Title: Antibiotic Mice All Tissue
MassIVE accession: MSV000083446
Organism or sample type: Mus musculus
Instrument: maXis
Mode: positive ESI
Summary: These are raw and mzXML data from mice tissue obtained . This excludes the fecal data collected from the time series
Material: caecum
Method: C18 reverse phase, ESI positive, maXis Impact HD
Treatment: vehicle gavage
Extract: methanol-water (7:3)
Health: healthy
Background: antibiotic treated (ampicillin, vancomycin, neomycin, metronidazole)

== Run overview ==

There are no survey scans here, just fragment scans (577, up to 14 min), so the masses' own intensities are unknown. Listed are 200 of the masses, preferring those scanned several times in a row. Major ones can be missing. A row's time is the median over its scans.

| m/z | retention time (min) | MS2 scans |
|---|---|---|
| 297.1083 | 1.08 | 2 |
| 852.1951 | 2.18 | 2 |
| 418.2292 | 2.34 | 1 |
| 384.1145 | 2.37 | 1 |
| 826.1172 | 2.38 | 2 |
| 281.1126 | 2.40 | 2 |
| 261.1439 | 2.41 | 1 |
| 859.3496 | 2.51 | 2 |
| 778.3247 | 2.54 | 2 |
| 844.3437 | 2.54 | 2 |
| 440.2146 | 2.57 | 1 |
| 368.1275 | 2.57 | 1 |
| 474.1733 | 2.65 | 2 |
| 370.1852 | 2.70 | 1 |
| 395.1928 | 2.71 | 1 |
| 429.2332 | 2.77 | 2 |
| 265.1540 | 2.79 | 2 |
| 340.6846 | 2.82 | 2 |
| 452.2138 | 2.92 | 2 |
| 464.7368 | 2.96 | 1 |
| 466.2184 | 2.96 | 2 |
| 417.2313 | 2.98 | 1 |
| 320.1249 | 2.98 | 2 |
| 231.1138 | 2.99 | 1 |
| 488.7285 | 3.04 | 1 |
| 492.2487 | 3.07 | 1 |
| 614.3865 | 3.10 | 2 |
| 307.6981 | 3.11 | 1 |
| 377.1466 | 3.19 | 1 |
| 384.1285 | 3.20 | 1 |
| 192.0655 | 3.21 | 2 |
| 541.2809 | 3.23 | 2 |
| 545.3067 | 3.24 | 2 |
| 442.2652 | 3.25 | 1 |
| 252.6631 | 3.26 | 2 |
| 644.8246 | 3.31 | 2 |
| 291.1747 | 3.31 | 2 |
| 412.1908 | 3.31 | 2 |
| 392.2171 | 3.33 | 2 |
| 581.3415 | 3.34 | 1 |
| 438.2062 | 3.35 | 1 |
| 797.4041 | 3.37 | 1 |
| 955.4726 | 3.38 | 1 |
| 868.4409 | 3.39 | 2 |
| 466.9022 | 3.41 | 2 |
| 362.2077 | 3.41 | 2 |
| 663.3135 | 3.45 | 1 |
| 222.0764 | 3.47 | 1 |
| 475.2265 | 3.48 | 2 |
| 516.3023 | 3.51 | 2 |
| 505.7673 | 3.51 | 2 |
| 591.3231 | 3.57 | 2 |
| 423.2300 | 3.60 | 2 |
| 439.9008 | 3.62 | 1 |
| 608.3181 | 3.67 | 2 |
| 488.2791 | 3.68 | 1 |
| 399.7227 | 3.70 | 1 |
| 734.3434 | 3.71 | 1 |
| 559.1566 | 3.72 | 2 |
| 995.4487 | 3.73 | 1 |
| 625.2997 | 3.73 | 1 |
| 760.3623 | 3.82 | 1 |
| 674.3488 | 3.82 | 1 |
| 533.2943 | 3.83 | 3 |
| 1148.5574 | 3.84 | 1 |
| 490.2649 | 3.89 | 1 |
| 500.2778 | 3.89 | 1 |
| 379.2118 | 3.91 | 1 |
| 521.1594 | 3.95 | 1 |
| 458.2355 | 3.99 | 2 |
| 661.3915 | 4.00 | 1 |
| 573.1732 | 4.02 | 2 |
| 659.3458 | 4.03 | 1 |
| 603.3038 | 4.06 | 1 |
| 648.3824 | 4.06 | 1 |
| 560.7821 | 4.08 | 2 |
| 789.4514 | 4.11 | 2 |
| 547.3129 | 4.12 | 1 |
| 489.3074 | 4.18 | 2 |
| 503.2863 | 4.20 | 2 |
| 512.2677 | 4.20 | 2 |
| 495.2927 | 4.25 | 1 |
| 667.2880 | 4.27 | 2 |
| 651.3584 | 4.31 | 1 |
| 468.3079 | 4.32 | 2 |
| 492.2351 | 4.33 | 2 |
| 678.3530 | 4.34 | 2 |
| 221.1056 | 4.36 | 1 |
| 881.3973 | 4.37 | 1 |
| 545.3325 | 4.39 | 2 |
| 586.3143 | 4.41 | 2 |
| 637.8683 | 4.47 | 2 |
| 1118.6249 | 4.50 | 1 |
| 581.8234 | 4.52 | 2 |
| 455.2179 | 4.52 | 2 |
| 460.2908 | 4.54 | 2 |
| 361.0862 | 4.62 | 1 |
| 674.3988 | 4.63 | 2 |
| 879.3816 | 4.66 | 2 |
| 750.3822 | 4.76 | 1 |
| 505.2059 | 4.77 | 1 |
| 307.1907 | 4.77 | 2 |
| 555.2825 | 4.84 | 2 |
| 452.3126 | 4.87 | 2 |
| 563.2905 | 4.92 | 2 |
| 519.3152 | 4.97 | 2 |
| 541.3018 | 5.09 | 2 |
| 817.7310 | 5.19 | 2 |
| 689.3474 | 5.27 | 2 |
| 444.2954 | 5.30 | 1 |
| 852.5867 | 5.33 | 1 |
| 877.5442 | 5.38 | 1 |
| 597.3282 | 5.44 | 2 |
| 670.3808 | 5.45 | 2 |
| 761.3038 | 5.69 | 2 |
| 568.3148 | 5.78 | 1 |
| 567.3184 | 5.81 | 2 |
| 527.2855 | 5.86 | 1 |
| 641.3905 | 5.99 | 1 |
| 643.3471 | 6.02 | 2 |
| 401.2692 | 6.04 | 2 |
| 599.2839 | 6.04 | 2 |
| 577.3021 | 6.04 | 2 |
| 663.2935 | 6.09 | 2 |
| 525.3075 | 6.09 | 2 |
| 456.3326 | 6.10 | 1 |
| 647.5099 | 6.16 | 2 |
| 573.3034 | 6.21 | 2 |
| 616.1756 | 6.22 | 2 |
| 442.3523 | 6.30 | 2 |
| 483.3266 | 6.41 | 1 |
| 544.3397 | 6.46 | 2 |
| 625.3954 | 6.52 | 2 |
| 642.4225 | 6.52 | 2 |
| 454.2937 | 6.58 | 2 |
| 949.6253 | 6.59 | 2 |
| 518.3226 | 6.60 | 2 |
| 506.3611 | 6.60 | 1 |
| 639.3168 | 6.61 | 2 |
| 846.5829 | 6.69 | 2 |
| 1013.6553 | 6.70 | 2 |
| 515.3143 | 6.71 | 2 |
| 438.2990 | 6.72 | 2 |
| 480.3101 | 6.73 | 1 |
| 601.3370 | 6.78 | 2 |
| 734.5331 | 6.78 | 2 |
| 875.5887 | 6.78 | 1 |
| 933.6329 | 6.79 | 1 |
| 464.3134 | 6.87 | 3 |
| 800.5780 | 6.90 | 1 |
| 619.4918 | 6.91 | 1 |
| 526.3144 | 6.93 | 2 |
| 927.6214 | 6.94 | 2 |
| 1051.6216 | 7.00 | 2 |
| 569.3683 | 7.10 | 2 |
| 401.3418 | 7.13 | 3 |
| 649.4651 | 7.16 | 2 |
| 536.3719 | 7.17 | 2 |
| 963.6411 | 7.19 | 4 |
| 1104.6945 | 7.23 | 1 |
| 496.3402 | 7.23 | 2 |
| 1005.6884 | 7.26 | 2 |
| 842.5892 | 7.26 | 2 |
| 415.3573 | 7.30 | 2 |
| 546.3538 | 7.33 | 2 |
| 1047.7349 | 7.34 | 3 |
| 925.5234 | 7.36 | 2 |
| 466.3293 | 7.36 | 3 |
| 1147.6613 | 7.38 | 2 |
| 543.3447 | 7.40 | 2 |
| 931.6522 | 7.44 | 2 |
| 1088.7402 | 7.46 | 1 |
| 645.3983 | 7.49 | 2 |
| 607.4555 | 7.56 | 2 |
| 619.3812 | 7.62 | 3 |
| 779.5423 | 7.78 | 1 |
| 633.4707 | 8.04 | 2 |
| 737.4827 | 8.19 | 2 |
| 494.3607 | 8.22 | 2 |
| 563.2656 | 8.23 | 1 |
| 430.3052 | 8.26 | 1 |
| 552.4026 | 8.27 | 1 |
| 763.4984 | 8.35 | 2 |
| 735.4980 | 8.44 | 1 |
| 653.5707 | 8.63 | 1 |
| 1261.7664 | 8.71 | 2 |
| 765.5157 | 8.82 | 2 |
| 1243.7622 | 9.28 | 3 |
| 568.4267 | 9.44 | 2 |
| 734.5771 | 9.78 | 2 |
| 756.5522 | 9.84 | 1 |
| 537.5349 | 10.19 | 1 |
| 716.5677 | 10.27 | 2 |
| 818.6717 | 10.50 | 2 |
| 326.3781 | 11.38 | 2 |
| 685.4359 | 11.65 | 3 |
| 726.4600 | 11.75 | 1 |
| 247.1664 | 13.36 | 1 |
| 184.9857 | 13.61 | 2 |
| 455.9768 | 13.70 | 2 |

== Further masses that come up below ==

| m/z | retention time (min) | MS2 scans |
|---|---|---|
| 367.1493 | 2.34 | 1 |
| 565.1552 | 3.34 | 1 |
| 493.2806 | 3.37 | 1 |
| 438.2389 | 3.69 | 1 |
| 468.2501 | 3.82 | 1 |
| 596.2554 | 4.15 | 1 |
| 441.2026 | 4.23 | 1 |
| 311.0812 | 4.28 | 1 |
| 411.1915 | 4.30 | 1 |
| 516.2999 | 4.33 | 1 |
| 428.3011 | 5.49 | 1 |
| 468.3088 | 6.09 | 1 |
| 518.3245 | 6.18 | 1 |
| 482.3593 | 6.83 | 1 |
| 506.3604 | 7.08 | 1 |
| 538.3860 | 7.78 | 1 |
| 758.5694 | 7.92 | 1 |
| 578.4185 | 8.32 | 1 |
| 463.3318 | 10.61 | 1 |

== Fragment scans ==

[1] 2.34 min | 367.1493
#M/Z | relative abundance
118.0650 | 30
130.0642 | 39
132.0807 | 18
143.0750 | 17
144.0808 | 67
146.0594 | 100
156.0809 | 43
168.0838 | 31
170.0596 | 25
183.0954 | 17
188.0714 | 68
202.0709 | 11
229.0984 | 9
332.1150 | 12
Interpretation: Likely 1-beta-D-Glucopyranosyl-L-tryptophan, NC(Cc1cn(C2OC(CO)C(O)C(O)C2O)c2ccccc12)C(=O)O or a close isomer (C17H22N2O7, [M+H]+). Class: Nucleoside and nucleotide analogues.
Peaks:
- 202.0709: C8H12NO5+
- 170.0596: C11H8NO+
- 156.0809: C11H10N+
- 146.0594: C9H8NO+
- 144.0808: C10H10N+
- 132.0807: C9H10N+
- 130.0642: C9H8N+
- 118.0650: C8H8N+
Ranked candidates for C17H22N2O7 [M+H]+:
- 1-beta-D-Glucopyranosyl-L-tryptophan, NC(Cc1cn(C2OC(CO)C(O)C(O)C2O)c2ccccc12)C(=O)O 33%
- Tryptophan 2-C-mannoside, NC(Cc1c(C2OC(CO)C(O)C(O)C2O)[nH]c2ccccc12)C(=O)O 25%
- NC(Cc1c[nH]c2ccccc12)C(=O)OC1C(O)OC(CO)C(O)C1O 5%
- O=C(O)C(Cc1c[nH]c2ccccc12)NC1OC(CO)C(O)C(O)C1O 3%
- other 34%

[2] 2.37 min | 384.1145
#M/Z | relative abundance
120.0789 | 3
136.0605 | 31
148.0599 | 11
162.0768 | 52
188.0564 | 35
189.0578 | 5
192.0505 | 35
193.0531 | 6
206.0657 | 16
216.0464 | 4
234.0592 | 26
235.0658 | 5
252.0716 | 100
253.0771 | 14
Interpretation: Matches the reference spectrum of S-N6-succinyladenosine. Formula C14H17N5O8, ion [M+H]+, structure O=C(O)CC(Nc1ncnc2c1ncn2C1OC(CO)C(O)C1O)C(=O)O. Belongs to Nucleosides, nucleotides, and analogues / Purine nucleosides.
Peaks:
- 234.0592: C6H10N4O6+•
- 206.0657: C7H12NO6+
- 188.0564: C8H6N5O+
- 148.0599: C5H10NO4+
- 136.0605: C4H10NO4+

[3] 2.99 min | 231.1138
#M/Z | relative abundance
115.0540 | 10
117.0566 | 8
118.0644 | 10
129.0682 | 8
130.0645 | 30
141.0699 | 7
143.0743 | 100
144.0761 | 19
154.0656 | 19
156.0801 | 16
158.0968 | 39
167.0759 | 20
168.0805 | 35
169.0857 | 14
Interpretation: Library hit: Tetrahydroharman-3-carboxylic acid; C13H14N2O2; [M+H]+; c1cccc2[nH]c3c(c12)CC(C(=O)O)NC3C. Class: Alkaloids and derivatives / Harmala alkaloids.
Peaks:
- 168.0805: C12H10N+ (CH5NO2 lost)
- 158.0968: C11H12N+ (C2H3NO2 lost)
- 156.0801: C11H10N+ (C2H5NO2 lost)
- 154.0656: C11H8N+ (C2H7NO2 lost)
- 141.0699: C11H9+ (C2H6N2O2 lost)
- 130.0645: C9H8N+ indolylmethyl (quinolinium)
- 118.0644: C8H8N+
- 115.0540: C9H7+

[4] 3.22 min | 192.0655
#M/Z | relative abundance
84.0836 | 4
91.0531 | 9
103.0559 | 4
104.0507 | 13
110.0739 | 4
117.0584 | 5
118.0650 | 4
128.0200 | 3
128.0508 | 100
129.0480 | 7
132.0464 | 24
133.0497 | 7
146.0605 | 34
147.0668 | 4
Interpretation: [M+H]+ of (2-oxo-2,3-dihydro-1H-indol-3-yl)acetic acid (C10H9NO3); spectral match. O=C(O)CC1C(=O)Nc2ccccc21 The spectrum does not separate it from 2-oxo-1,2,3,4-tetrahydroquinoline-4-carboxylic acid (O=C1CC(C(=O)O)c2ccccc2N1). Compound class: Organoheterocyclic compounds > Indoles and derivatives.
Peaks:
- 146.0605: C9H8NO+ (CH2O2 lost)
- 118.0650: C8H8N+ (C2H2O3 lost)
- 91.0531: C7H7+

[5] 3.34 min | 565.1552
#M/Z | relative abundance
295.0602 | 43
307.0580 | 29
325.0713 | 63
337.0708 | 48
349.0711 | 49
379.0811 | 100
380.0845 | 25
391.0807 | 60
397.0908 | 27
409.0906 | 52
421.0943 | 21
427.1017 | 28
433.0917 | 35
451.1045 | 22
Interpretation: [M+H]+, C26H28O14, O=c1cc(-c2ccc(O)cc2)oc2c(C3OC(CO)C(O)C(O)C3O)c(O)c(C3OCC(O)C(O)C3O)c(O)c12, Isoschaftoside [level 2]. (Phenylpropanoids and polyketides / Flavonoids).
Peaks:
- 433.0917: C24H17O8+
- 427.1017: C22H19O9+
- 397.0908: C21H17O8+
- 337.0708: C19H13O6+
- 325.0713: C18H13O6+
- 295.0602: C17H11O5+

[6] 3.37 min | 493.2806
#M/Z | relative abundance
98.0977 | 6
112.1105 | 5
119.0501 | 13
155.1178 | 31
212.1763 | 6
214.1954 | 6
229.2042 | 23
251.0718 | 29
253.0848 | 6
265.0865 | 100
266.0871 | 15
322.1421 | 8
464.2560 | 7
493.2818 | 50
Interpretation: [M+H]+ of C28H36N4O4; a weak lead is O=C1C2c3cc(ccc3OC2c2ccc(O)cc2)C2CC(O)=NCCCN1CCCCNCCCN2 or something close to it.
Peaks:
- 493.2818: precursor
- 464.2560: C27H34N3O4+ (CH3N lost)
- 265.0865: C17H13O3+
- 253.0848: C16H13O3+
- 212.1763: C11H22N3O+
- 155.1178: C8H15N2O+
Ranked candidates for C28H36N4O4 [M+H]+:
- O=C1C2c3cc(ccc3OC2c2ccc(O)cc2)C2CC(O)=NCCCN1CCCCNCCCN2 35%
- O=C1CC2NCCCNCCCCN(CCCN1)C(=O)C=Cc1ccc(O)c(c1)Oc1ccc2cc1 12%
- O=C1CC2NCCCNCCCCN(CCCN1)C(=O)C1c3c(cccc32)OC1c1ccc(O)cc1 11%
- O=C1CC2NCCCCNCCCN(CCCN1)C(=O)C1c3cc2ccc3OC1c1ccc(O)cc1 6%
- other 36%

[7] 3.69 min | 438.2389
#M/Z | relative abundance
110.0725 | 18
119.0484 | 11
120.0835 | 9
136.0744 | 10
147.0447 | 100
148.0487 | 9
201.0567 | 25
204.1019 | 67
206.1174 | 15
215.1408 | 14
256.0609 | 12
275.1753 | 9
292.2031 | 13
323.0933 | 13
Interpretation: [M+H]+ of C25H31N3O4; a weak lead is Dicoumaroyl Spermidine, O=C(C=Cc1ccc(O)cc1)NCCCCNCCCNC(=O)C=Cc1ccc(O)cc1 or something close to it.
Peaks:
- 292.2031: C18H28O3+•
- 275.1753: C16H23N2O2+
- 256.0609: C14H10NO4+
- 215.1408: C13H17N3+•
- 206.1174: C12H16NO2+
- 204.1019: C12H14NO2+
- 147.0447: C9H7O2+
- 119.0484: C8H7O+
Ranked candidates for C25H31N3O4 [M+H]+:
- Dicoumaroyl Spermidine, O=C(C=Cc1ccc(O)cc1)NCCCCNCCCNC(=O)C=Cc1ccc(O)cc1 25%
- O=C1CC(c2ccc(O)cc2)NCCCN(C(=O)C=Cc2ccc(O)cc2)CCCCN1 11%
- O=C1CC(c2ccc(O)cc2)NCCCCN(C(=O)C=Cc2ccc(O)cc2)CCCN1 (in silico) 3%
- other 61%

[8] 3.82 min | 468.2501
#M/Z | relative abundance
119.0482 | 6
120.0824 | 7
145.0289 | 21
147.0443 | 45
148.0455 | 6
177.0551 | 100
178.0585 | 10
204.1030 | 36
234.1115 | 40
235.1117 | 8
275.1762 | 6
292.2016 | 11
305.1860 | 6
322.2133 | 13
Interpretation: [M+H]+ of C26H33N3O5; a weak lead is COc1cc(C=CC(=O)NCCCCN(CCCN)C(=O)C=Cc2ccc(O)cc2)ccc1O or something close to it. Class: Cinnamic acids and derivatives.
Peaks:
- 305.1860: C17H25N2O3+
- 292.2016: C16H26N3O2+
- 275.1762: C16H23N2O2+
- 235.1117: C17H15O+
- 234.1115: C13H16NO3+
- 177.0551: C10H9O3+
- 147.0443: C9H7O2+
- 145.0289: C9H5O2+
- 119.0482: C8H7O+
Ranked candidates for C26H33N3O5 [M+H]+:
- COc1cc(C=CC(=O)NCCCCN(CCCN)C(=O)C=Cc2ccc(O)cc2)ccc1O 12%
- COc1cc(C=CC(=O)NCCCCNCCCNC(=O)C=Cc2ccc(O)cc2)ccc1O 11%
- COc1cc(C=CC(=O)N(CCCCN)CCCNC(=O)C=Cc2ccc(O)cc2)ccc1O 10%
- COc1cc(C=CC(=O)NCCCNCCCCNC(=O)C=Cc2ccc(O)cc2)ccc1O 5%
- other 62%

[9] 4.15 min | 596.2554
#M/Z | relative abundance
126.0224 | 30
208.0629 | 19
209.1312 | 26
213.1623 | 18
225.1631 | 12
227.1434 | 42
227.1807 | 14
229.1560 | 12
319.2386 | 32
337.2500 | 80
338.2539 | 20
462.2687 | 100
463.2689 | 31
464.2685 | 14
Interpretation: [M+H]+ of C26H45NO10S2; a weak lead is 3-Sulfocholyltaurine, CC(CCC(=O)NCCS(=O)(=O)O)C1CCC2C3C(O)CC4CC(OS(=O)(=O)O)CCC4(C)C3CC(O)C12C or something close to it. Class: Steroids and steroid derivatives.
Peaks:
- 464.2685: C22H42NO7S+
- 227.1434: C16H19O+
- 225.1631: C17H21+
- 209.1312: C16H17+
- 208.0629: C7H14NO4S+
- 126.0224: C2H8NO3S+
Ranked candidates for C26H45NO10S2 [M+H]+:
- 3-Sulfocholyltaurine, CC(CCC(=O)NCCS(=O)(=O)O)C1CCC2C3C(O)CC4CC(OS(=O)(=O)O)CCC4(C)C3CC(O)C12C 40%
- CC(CCC(=O)NCCS(=O)(=O)O)C1CCC2C3C(OS(=O)(=O)O)CC4CC(O)CCC4(C)C3CC(O)C12C 13%
- CC(CCC(=O)NCCS(=O)(=O)O)C1CCC2C3C(OS(=O)(=O)O)C(O)C4CC(O)CCC4(C)C3CCC12C 6%
- other 41%

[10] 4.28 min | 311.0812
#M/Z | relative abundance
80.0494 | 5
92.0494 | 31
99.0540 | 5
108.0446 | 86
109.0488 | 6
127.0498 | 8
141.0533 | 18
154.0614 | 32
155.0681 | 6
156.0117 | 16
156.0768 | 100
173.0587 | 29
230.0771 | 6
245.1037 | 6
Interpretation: Tentative: Sulfadimethoxine (C12H14N4O4S, [M+H]+), COc1cc(NS(=O)(=O)c2ccc(N)cc2)nc(OC)n1, or a close isomer. Could also be Sulfadoxine (COc1ncnc(NS(=O)(=O)c2ccc(N)cc2)c1OC). Class: Benzene and substituted derivatives.
Peaks:
- 245.1037: C12H13N4O2+ (H2O2S lost)
- 156.0768: C6H10N3O2+
- 156.0117: C6H6NO2S+
- 154.0614: C6H8N3O2+
- 141.0533: C5H7N3O2+•
- 127.0498: C5H7N2O2+
- 108.0446: C6H6NO+
- 92.0494: C6H6N+

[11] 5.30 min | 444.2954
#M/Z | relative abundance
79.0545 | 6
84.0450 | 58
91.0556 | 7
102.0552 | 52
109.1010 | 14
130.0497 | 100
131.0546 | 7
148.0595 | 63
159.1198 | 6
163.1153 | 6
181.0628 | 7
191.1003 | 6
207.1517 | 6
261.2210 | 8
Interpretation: [M+H]+ of C23H41NO7; a weak lead is 2-(17-carboxyheptadecanoylamino)pentanedioic acid, O=C(O)CCCCCCCCCCCCCCCCC(=O)NC(CCC(=O)O)C(=O)O or something close to it. Class: Carboxylic acids and derivatives.
Peaks:
- 261.2210: C18H29O+
- 148.0595: C5H10NO4+
- 130.0497: C5H8NO3+
- 109.1010: C8H13+
- 102.0552: C4H8NO2+
- 84.0450: C4H6NO+
- 79.0545: C6H7+
Ranked candidates for C23H41NO7 [M+H]+:
- 2-(17-carboxyheptadecanoylamino)pentanedioic acid, O=C(O)CCCCCCCCCCCCCCCCC(=O)NC(CCC(=O)O)C(=O)O 17%
- O=C(O)CCC(NC(=O)CCCCCCCC1OC1CCCCCCCCO)C(=O)O (in silico) 5%
- CCCCCCC(O)CC1OC1CCCCCCCC(=O)NC(CCC(=O)O)C(=O)O (in silico) 4%
- other 74%

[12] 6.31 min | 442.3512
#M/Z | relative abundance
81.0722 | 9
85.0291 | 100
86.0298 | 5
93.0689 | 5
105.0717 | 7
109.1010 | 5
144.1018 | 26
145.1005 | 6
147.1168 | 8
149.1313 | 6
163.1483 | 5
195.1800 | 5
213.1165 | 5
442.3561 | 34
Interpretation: acylcarnitine; CAR 18:1;O; C25H47NO5; [M+H]+. Only the carbons, unsaturation and extra oxygens of the chain are known.
Peaks:
- 442.3561: precursor
- 163.1483: C12H19+
- 149.1313: C11H17+
- 147.1168: C11H15+
- 145.1005: C11H13+
- 144.1018: C7H14NO2+
- 109.1010: C8H13+
- 93.0689: C7H9+
- 85.0291: C4H5O2+

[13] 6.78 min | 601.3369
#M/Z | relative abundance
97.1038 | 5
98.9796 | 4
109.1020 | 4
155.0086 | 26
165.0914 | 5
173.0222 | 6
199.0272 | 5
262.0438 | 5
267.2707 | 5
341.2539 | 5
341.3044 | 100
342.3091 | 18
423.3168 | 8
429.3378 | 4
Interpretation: Likely the lipid LPI 18:0 (C27H53O12P, [M+H]+). A better scan would help confirm this.
Peaks:
- 341.3044: C21H41O3+
- 165.0914: C10H13O2+
- 109.1020: C8H13+

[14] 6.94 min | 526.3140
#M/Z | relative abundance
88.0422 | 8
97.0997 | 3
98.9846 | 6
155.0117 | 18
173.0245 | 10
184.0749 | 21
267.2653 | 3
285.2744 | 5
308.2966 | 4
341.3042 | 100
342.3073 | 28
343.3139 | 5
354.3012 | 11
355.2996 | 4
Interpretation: Likely the lipid LPS 18:0 (C24H48NO9P, [M+H]+). A better scan would help confirm this.
Peaks:
- 354.3012: C21H40NO3+
- 341.3042: C21H41O3+
- 184.0749: C12H10NO+
- 98.9846: H4O4P+

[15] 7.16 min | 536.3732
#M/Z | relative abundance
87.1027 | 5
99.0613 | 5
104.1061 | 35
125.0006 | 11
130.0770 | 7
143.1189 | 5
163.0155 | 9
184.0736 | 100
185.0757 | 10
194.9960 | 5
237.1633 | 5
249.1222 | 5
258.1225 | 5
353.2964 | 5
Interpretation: Lipid: LPC 19:1 (C27H54NO7P, [M+H]+). Double-bond position and branching are not determined.
Peaks:
- 237.1633: C18H21+
- 184.0736: C5H15NO4P+
- 163.0155: C5H8O4P+
- 104.1061: C5H14NO+

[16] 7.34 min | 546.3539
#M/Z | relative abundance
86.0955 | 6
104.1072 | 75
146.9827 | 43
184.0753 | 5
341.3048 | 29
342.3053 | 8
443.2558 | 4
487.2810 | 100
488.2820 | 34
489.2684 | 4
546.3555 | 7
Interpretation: [M+Na]+ of LPC 18:0, C26H54NO7P; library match, given at the level the spectrum supports. The spectrum gives chain length, not branching or attachment site. Belongs to lysophosphatidylcholine.
Peaks:
- 546.3555: precursor
- 487.2810: C23H45NaO7P+ (C3H9N lost)
- 341.3048: C21H41O3+
- 104.1072: C5H14NO+
- 86.0955: C5H12N+

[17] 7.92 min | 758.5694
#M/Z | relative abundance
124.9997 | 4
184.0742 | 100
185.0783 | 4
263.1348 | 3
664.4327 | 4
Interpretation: Fragments are those of a phosphatidylcholine. Mass fits PC 34:2, C42H80NO8P, as [M+H]+. Only the total of carbons and double bonds is known.

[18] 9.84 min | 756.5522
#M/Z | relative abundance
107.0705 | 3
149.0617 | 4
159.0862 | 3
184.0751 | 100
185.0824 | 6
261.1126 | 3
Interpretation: [M+H]+ of PC 34:3, C42H78NO8P.
Peaks:
- 184.0751: C12H10NO+

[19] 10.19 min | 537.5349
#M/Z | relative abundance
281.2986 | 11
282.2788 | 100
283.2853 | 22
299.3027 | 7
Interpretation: [M+H]+ of C34H68N2O2; a weak lead is N-[2-(hexadecanoylamino)ethyl]hexadecanamide, CCCCCCCCCCCCCCCC(=O)NCCNC(=O)CCCCCCCCCCCCCCC or something close to it. Class: Fatty Acyls. A better scan would help confirm this.
Peaks:
- 282.2788: C18H36NO+

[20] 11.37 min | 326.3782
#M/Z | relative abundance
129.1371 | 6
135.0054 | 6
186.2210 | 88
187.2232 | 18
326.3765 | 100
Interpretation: [M]+ of C22H48N; a weak lead is Didecyl-dimethylammonium, CCCCCCCCCC[N+](C)(C)CCCCCCCCCC or something close to it. Class: Organonitrogen compounds.
Peaks:
- 326.3765: precursor
- 186.2210: C12H28N+

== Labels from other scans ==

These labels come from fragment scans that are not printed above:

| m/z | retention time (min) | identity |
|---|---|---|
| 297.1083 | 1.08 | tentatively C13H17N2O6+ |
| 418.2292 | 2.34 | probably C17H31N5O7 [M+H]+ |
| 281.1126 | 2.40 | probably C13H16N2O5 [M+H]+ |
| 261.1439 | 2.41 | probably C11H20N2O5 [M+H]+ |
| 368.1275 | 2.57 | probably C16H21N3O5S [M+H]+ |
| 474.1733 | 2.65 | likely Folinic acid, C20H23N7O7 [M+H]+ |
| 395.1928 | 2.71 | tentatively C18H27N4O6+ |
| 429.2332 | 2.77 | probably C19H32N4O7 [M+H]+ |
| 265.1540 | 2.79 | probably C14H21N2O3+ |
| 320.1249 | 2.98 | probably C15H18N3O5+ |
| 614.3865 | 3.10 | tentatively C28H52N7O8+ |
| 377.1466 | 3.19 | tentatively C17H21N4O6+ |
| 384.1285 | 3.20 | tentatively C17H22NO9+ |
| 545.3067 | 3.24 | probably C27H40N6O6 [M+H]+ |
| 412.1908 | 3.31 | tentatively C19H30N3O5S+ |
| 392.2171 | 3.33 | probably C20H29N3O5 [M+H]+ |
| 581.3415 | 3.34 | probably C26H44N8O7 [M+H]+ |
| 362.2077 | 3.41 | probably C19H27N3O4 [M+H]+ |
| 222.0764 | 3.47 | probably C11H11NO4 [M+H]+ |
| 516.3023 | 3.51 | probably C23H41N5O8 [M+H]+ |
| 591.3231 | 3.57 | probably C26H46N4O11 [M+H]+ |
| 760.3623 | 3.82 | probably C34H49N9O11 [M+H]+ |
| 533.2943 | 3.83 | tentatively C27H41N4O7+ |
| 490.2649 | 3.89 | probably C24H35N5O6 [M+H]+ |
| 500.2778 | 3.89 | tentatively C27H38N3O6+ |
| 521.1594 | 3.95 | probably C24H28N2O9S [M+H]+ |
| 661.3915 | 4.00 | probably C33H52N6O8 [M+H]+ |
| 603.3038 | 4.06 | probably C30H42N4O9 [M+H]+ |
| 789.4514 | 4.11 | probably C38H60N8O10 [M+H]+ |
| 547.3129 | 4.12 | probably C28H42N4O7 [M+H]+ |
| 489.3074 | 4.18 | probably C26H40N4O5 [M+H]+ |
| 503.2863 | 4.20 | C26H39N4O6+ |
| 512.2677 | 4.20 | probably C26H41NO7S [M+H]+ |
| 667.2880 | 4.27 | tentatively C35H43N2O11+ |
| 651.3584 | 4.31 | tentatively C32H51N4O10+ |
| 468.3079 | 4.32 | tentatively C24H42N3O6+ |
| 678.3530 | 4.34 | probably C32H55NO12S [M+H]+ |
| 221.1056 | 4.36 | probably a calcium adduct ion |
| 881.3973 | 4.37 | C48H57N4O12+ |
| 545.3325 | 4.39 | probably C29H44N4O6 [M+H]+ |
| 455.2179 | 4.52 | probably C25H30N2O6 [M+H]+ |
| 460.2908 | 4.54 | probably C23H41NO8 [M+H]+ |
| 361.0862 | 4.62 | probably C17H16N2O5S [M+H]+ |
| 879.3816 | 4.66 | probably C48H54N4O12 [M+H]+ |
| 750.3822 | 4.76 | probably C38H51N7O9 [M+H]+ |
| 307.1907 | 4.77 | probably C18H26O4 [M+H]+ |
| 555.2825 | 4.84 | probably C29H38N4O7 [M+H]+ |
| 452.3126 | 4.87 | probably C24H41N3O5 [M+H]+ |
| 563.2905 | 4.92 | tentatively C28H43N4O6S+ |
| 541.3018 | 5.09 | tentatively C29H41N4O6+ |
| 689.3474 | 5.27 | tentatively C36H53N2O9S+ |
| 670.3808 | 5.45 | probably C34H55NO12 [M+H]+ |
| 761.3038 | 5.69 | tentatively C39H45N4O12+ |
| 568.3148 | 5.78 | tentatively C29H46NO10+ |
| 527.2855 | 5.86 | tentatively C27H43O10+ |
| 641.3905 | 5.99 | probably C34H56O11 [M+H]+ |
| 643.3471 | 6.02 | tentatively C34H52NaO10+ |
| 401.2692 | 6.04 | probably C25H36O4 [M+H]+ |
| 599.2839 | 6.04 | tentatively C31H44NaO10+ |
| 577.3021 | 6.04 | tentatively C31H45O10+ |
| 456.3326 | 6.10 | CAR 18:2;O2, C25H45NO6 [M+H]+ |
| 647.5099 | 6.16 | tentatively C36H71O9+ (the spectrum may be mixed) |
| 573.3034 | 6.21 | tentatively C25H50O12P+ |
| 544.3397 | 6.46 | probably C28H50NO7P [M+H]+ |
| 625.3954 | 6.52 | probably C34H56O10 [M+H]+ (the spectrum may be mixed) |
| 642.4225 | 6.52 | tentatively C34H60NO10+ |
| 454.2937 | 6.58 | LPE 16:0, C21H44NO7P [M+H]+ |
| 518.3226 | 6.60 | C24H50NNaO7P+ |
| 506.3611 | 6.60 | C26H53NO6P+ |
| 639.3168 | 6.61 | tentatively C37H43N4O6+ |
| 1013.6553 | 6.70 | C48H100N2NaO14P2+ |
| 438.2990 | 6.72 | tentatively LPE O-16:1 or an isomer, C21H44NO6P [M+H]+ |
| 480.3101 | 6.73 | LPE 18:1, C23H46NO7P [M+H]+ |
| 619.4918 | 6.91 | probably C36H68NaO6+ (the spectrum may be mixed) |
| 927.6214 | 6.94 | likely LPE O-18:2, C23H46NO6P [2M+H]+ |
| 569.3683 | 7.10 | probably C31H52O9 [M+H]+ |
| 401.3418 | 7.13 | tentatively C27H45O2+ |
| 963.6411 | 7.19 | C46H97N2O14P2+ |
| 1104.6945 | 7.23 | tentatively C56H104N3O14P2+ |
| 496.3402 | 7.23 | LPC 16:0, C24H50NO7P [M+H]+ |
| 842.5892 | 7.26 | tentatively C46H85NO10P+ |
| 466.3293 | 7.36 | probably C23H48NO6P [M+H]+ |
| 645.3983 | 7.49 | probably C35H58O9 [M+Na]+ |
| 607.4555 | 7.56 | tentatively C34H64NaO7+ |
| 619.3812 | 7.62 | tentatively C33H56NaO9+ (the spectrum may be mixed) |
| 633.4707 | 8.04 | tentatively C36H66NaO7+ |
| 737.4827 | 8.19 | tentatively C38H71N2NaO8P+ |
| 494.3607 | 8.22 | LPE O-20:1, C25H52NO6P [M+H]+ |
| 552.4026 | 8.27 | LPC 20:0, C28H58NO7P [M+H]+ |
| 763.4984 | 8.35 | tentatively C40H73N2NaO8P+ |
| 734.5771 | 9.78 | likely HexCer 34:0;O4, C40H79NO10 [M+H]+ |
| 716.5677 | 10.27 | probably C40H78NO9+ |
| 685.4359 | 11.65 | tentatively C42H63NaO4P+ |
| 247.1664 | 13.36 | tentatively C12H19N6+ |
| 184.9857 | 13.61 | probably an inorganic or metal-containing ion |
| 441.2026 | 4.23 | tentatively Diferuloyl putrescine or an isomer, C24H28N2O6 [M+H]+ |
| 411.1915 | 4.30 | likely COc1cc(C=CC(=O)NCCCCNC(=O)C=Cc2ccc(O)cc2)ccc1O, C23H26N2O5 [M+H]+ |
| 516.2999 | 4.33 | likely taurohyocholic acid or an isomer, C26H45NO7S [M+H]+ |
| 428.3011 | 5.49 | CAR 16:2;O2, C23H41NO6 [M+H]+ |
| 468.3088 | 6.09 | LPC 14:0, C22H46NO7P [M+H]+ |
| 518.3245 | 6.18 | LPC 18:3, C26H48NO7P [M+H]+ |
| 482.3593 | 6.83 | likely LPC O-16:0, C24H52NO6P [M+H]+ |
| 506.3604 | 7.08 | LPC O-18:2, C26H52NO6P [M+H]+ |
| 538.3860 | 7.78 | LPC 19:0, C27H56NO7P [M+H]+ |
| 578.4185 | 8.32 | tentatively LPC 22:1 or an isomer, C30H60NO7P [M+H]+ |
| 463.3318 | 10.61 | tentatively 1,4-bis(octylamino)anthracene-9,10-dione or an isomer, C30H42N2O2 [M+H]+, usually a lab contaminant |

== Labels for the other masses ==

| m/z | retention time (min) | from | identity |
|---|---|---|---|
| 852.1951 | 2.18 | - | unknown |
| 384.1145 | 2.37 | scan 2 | putatively S-N6-succinyladenosine, C14H17N5O8 [M+H]+ |
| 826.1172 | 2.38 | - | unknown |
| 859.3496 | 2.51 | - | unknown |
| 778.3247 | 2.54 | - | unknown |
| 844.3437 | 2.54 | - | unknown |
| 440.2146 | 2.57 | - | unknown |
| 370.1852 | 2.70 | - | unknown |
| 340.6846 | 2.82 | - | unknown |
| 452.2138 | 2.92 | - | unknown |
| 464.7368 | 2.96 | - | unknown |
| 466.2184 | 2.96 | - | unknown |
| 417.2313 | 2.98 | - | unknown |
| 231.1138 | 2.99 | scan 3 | putatively Tetrahydroharman-3-carboxylic acid, C13H14N2O2 [M+H]+ |
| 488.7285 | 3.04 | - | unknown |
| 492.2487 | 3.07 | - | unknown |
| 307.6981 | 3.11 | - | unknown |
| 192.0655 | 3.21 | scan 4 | putatively (2-oxo-2,3-dihydro-1H-indol-3-yl)acetic acid or an isomer, C10H9NO3 [M+H]+ |
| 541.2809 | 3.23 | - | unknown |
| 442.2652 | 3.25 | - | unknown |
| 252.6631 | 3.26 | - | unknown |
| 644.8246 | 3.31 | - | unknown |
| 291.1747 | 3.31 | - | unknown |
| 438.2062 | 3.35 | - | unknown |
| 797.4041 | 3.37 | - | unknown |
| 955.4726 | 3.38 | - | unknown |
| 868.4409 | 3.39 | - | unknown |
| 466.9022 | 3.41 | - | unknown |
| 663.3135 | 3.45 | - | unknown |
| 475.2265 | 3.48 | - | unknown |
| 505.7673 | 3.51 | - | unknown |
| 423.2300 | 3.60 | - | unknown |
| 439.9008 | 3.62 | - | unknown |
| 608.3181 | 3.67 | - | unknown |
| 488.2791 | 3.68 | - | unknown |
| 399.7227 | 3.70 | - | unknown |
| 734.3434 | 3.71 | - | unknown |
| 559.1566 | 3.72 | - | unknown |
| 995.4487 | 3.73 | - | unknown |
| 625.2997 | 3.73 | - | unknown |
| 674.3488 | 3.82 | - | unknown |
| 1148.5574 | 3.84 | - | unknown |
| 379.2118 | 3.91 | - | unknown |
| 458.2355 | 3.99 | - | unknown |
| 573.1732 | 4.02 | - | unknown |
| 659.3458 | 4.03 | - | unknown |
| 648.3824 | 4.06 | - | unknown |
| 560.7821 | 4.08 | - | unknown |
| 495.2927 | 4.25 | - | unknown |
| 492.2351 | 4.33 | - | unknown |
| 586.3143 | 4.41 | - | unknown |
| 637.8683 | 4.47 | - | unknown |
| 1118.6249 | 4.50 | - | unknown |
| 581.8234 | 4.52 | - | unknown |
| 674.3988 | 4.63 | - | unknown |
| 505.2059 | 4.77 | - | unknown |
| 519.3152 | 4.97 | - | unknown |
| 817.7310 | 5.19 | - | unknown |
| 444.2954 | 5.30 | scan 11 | tentatively 2-(17-carboxyheptadecanoylamino)pentanedioic acid or an isomer, C23H41NO7 [M+H]+ |
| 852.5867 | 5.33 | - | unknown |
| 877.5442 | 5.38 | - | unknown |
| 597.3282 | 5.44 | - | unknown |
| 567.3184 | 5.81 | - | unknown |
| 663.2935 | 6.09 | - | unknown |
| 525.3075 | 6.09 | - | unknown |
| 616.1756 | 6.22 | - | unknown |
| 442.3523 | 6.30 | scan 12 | CAR 18:1;O, C25H47NO5 [M+H]+ |
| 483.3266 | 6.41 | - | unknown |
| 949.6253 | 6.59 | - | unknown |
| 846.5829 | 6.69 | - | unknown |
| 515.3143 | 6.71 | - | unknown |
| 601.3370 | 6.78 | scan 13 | likely LPI 18:0, C27H53O12P [M+H]+ |
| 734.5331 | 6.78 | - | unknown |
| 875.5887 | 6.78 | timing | probably [2M+H]+ of the molecule that gives 438.2990 (tentatively LPE O-16:1 or an isomer) |
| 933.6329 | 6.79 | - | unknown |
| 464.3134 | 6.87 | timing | probably [M+H]+ of the molecule that gives 927.6214 (likely LPE O-18:2) |
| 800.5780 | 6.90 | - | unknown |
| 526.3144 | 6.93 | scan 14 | likely LPS 18:0, C24H48NO9P [M+H]+ |
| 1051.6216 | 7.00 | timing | probably [2M+H]+ of the molecule that gives 526.3144 (likely LPS 18:0) |
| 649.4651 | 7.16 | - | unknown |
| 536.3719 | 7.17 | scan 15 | LPC 19:1, C27H54NO7P [M+H]+ |
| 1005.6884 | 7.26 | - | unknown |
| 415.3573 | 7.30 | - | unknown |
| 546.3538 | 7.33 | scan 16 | putatively LPC 18:0, C26H54NO7P [M+Na]+ |
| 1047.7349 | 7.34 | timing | probably [2M+H]+ of the molecule that gives 546.3538 (putatively LPC 18:0) |
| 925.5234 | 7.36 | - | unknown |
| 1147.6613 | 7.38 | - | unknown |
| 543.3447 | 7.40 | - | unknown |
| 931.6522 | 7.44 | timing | probably [2M+H]+ of the molecule that gives 466.3293 (C23H48NO6P) |
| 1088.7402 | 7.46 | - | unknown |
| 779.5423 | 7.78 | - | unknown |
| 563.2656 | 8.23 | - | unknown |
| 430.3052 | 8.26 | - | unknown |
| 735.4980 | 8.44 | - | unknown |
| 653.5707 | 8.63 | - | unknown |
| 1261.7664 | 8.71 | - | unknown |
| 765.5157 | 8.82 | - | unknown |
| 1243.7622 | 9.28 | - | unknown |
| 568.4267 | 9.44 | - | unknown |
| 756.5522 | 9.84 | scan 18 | PC 34:3, C42H78NO8P [M+H]+ |
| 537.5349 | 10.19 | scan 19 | tentatively N-[2-(hexadecanoylamino)ethyl]hexadecanamide or an isomer, C34H68N2O2 [M+H]+, usually a lab contaminant |
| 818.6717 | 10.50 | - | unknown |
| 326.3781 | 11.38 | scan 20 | tentatively Didecyl-dimethylammonium or an isomer, C22H48N [M]+, usually a lab contaminant |
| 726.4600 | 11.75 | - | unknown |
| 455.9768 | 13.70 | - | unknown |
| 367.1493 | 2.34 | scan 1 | likely 1-beta-D-Glucopyranosyl-L-tryptophan or an isomer, C17H22N2O7 [M+H]+ |
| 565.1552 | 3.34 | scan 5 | putatively Isoschaftoside, C26H28O14 [M+H]+ |
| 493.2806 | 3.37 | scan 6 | tentatively O=C1C2c3cc(ccc3OC2c2ccc(O)cc2)C2CC(O)=NCCCN1CCCCNCCCN2 or an isomer, C28H36N4O4 [M+H]+ |
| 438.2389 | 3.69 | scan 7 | tentatively Dicoumaroyl Spermidine or an isomer, C25H31N3O4 [M+H]+ |
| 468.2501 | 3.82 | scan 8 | tentatively COc1cc(C=CC(=O)NCCCCN(CCCN)C(=O)C=Cc2ccc(O)cc2)ccc1O or an isomer, C26H33N3O5 [M+H]+ |
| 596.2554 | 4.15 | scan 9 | tentatively 3-Sulfocholyltaurine or an isomer, C26H45NO10S2 [M+H]+ |
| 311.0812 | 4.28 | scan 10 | tentatively Sulfadimethoxine or an isomer, C12H14N4O4S [M+H]+, often an added standard |
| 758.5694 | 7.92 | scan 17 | PC 34:2, C42H80NO8P [M+H]+ |

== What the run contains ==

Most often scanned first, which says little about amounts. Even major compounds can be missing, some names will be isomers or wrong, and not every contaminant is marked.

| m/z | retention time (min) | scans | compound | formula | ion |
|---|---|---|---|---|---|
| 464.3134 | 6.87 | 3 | likely LPE O-18:2 | C23H46NO6P | probably [M+H]+ |
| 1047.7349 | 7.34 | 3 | putatively LPC 18:0 | C26H54NO7P | probably [2M+H]+ |
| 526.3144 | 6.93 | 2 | likely LPS 18:0 | C24H48NO9P | [M+H]+ |
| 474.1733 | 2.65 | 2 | likely Folinic acid | C20H23N7O7 | [M+H]+ |
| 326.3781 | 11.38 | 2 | tentatively Didecyl-dimethylammonium or an isomer, usually a lab contaminant | C22H48N | [M]+ |
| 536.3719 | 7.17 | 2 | LPC 19:1 | C27H54NO7P | [M+H]+ |
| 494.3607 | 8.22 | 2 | LPE O-20:1 | C25H52NO6P | [M+H]+ |
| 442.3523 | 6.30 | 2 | CAR 18:1;O | C25H47NO5 | [M+H]+ |
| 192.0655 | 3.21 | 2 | putatively (2-oxo-2,3-dihydro-1H-indol-3-yl)acetic acid or an isomer | C10H9NO3 | [M+H]+ |
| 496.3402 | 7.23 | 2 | LPC 16:0 | C24H50NO7P | [M+H]+ |
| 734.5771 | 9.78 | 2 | likely HexCer 34:0;O4 | C40H79NO10 | [M+H]+ |
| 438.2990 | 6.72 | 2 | tentatively LPE O-16:1 or an isomer | C21H44NO6P | [M+H]+ |
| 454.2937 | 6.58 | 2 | LPE 16:0 | C21H44NO7P | [M+H]+ |
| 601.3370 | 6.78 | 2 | likely LPI 18:0 | C27H53O12P | [M+H]+ |
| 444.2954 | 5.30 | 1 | tentatively 2-(17-carboxyheptadecanoylamino)pentanedioic acid or an isomer | C23H41NO7 | [M+H]+ |
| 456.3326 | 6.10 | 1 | CAR 18:2;O2 | C25H45NO6 | [M+H]+ |
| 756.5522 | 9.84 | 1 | PC 34:3 | C42H78NO8P | [M+H]+ |
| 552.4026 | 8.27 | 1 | LPC 20:0 | C28H58NO7P | [M+H]+ |
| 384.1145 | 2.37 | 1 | putatively S-N6-succinyladenosine | C14H17N5O8 | [M+H]+ |
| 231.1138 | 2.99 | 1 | putatively Tetrahydroharman-3-carboxylic acid | C13H14N2O2 | [M+H]+ |
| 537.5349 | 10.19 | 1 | tentatively N-[2-(hexadecanoylamino)ethyl]hexadecanamide or an isomer, usually a lab contaminant | C34H68N2O2 | [M+H]+ |
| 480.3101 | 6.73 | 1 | LPE 18:1 | C23H46NO7P | [M+H]+ |
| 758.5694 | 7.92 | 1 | PC 34:2 | C42H80NO8P | [M+H]+ |
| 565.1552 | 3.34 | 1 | putatively Isoschaftoside | C26H28O14 | [M+H]+ |
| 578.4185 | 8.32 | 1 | tentatively LPC 22:1 or an isomer | C30H60NO7P | [M+H]+ |
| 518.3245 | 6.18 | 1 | LPC 18:3 | C26H48NO7P | [M+H]+ |
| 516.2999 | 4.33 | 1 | likely taurohyocholic acid or an isomer | C26H45NO7S | [M+H]+ |
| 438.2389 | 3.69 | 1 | tentatively Dicoumaroyl Spermidine or an isomer | C25H31N3O4 | [M+H]+ |
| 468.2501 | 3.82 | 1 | tentatively COc1cc(C=CC(=O)NCCCCN(CCCN)C(=O)C=Cc2ccc(O)cc2)ccc1O or an isomer | C26H33N3O5 | [M+H]+ |
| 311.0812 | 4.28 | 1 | tentatively Sulfadimethoxine or an isomer, often an added standard | C12H14N4O4S | [M+H]+ |
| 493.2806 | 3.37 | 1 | tentatively O=C1C2c3cc(ccc3OC2c2ccc(O)cc2)C2CC(O)=NCCCN1CCCCNCCCN2 or an isomer | C28H36N4O4 | [M+H]+ |
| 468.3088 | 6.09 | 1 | LPC 14:0 | C22H46NO7P | [M+H]+ |
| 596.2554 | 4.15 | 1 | tentatively 3-Sulfocholyltaurine or an isomer | C26H45NO10S2 | [M+H]+ |
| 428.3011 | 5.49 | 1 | CAR 16:2;O2 | C23H41NO6 | [M+H]+ |
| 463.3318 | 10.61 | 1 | tentatively 1,4-bis(octylamino)anthracene-9,10-dione or an isomer, usually a lab contaminant | C30H42N2O2 | [M+H]+ |
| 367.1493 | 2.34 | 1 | likely 1-beta-D-Glucopyranosyl-L-tryptophan or an isomer | C17H22N2O7 | [M+H]+ |
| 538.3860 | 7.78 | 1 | LPC 19:0 | C27H56NO7P | [M+H]+ |
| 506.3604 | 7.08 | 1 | LPC O-18:2 | C26H52NO6P | [M+H]+ |
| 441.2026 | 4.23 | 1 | tentatively Diferuloyl putrescine or an isomer | C24H28N2O6 | [M+H]+ |
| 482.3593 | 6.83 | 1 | likely LPC O-16:0 | C24H52NO6P | [M+H]+ |
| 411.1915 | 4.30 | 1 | likely COc1cc(C=CC(=O)NCCCCNC(=O)C=Cc2ccc(O)cc2)ccc1O | C23H26N2O5 | [M+H]+ |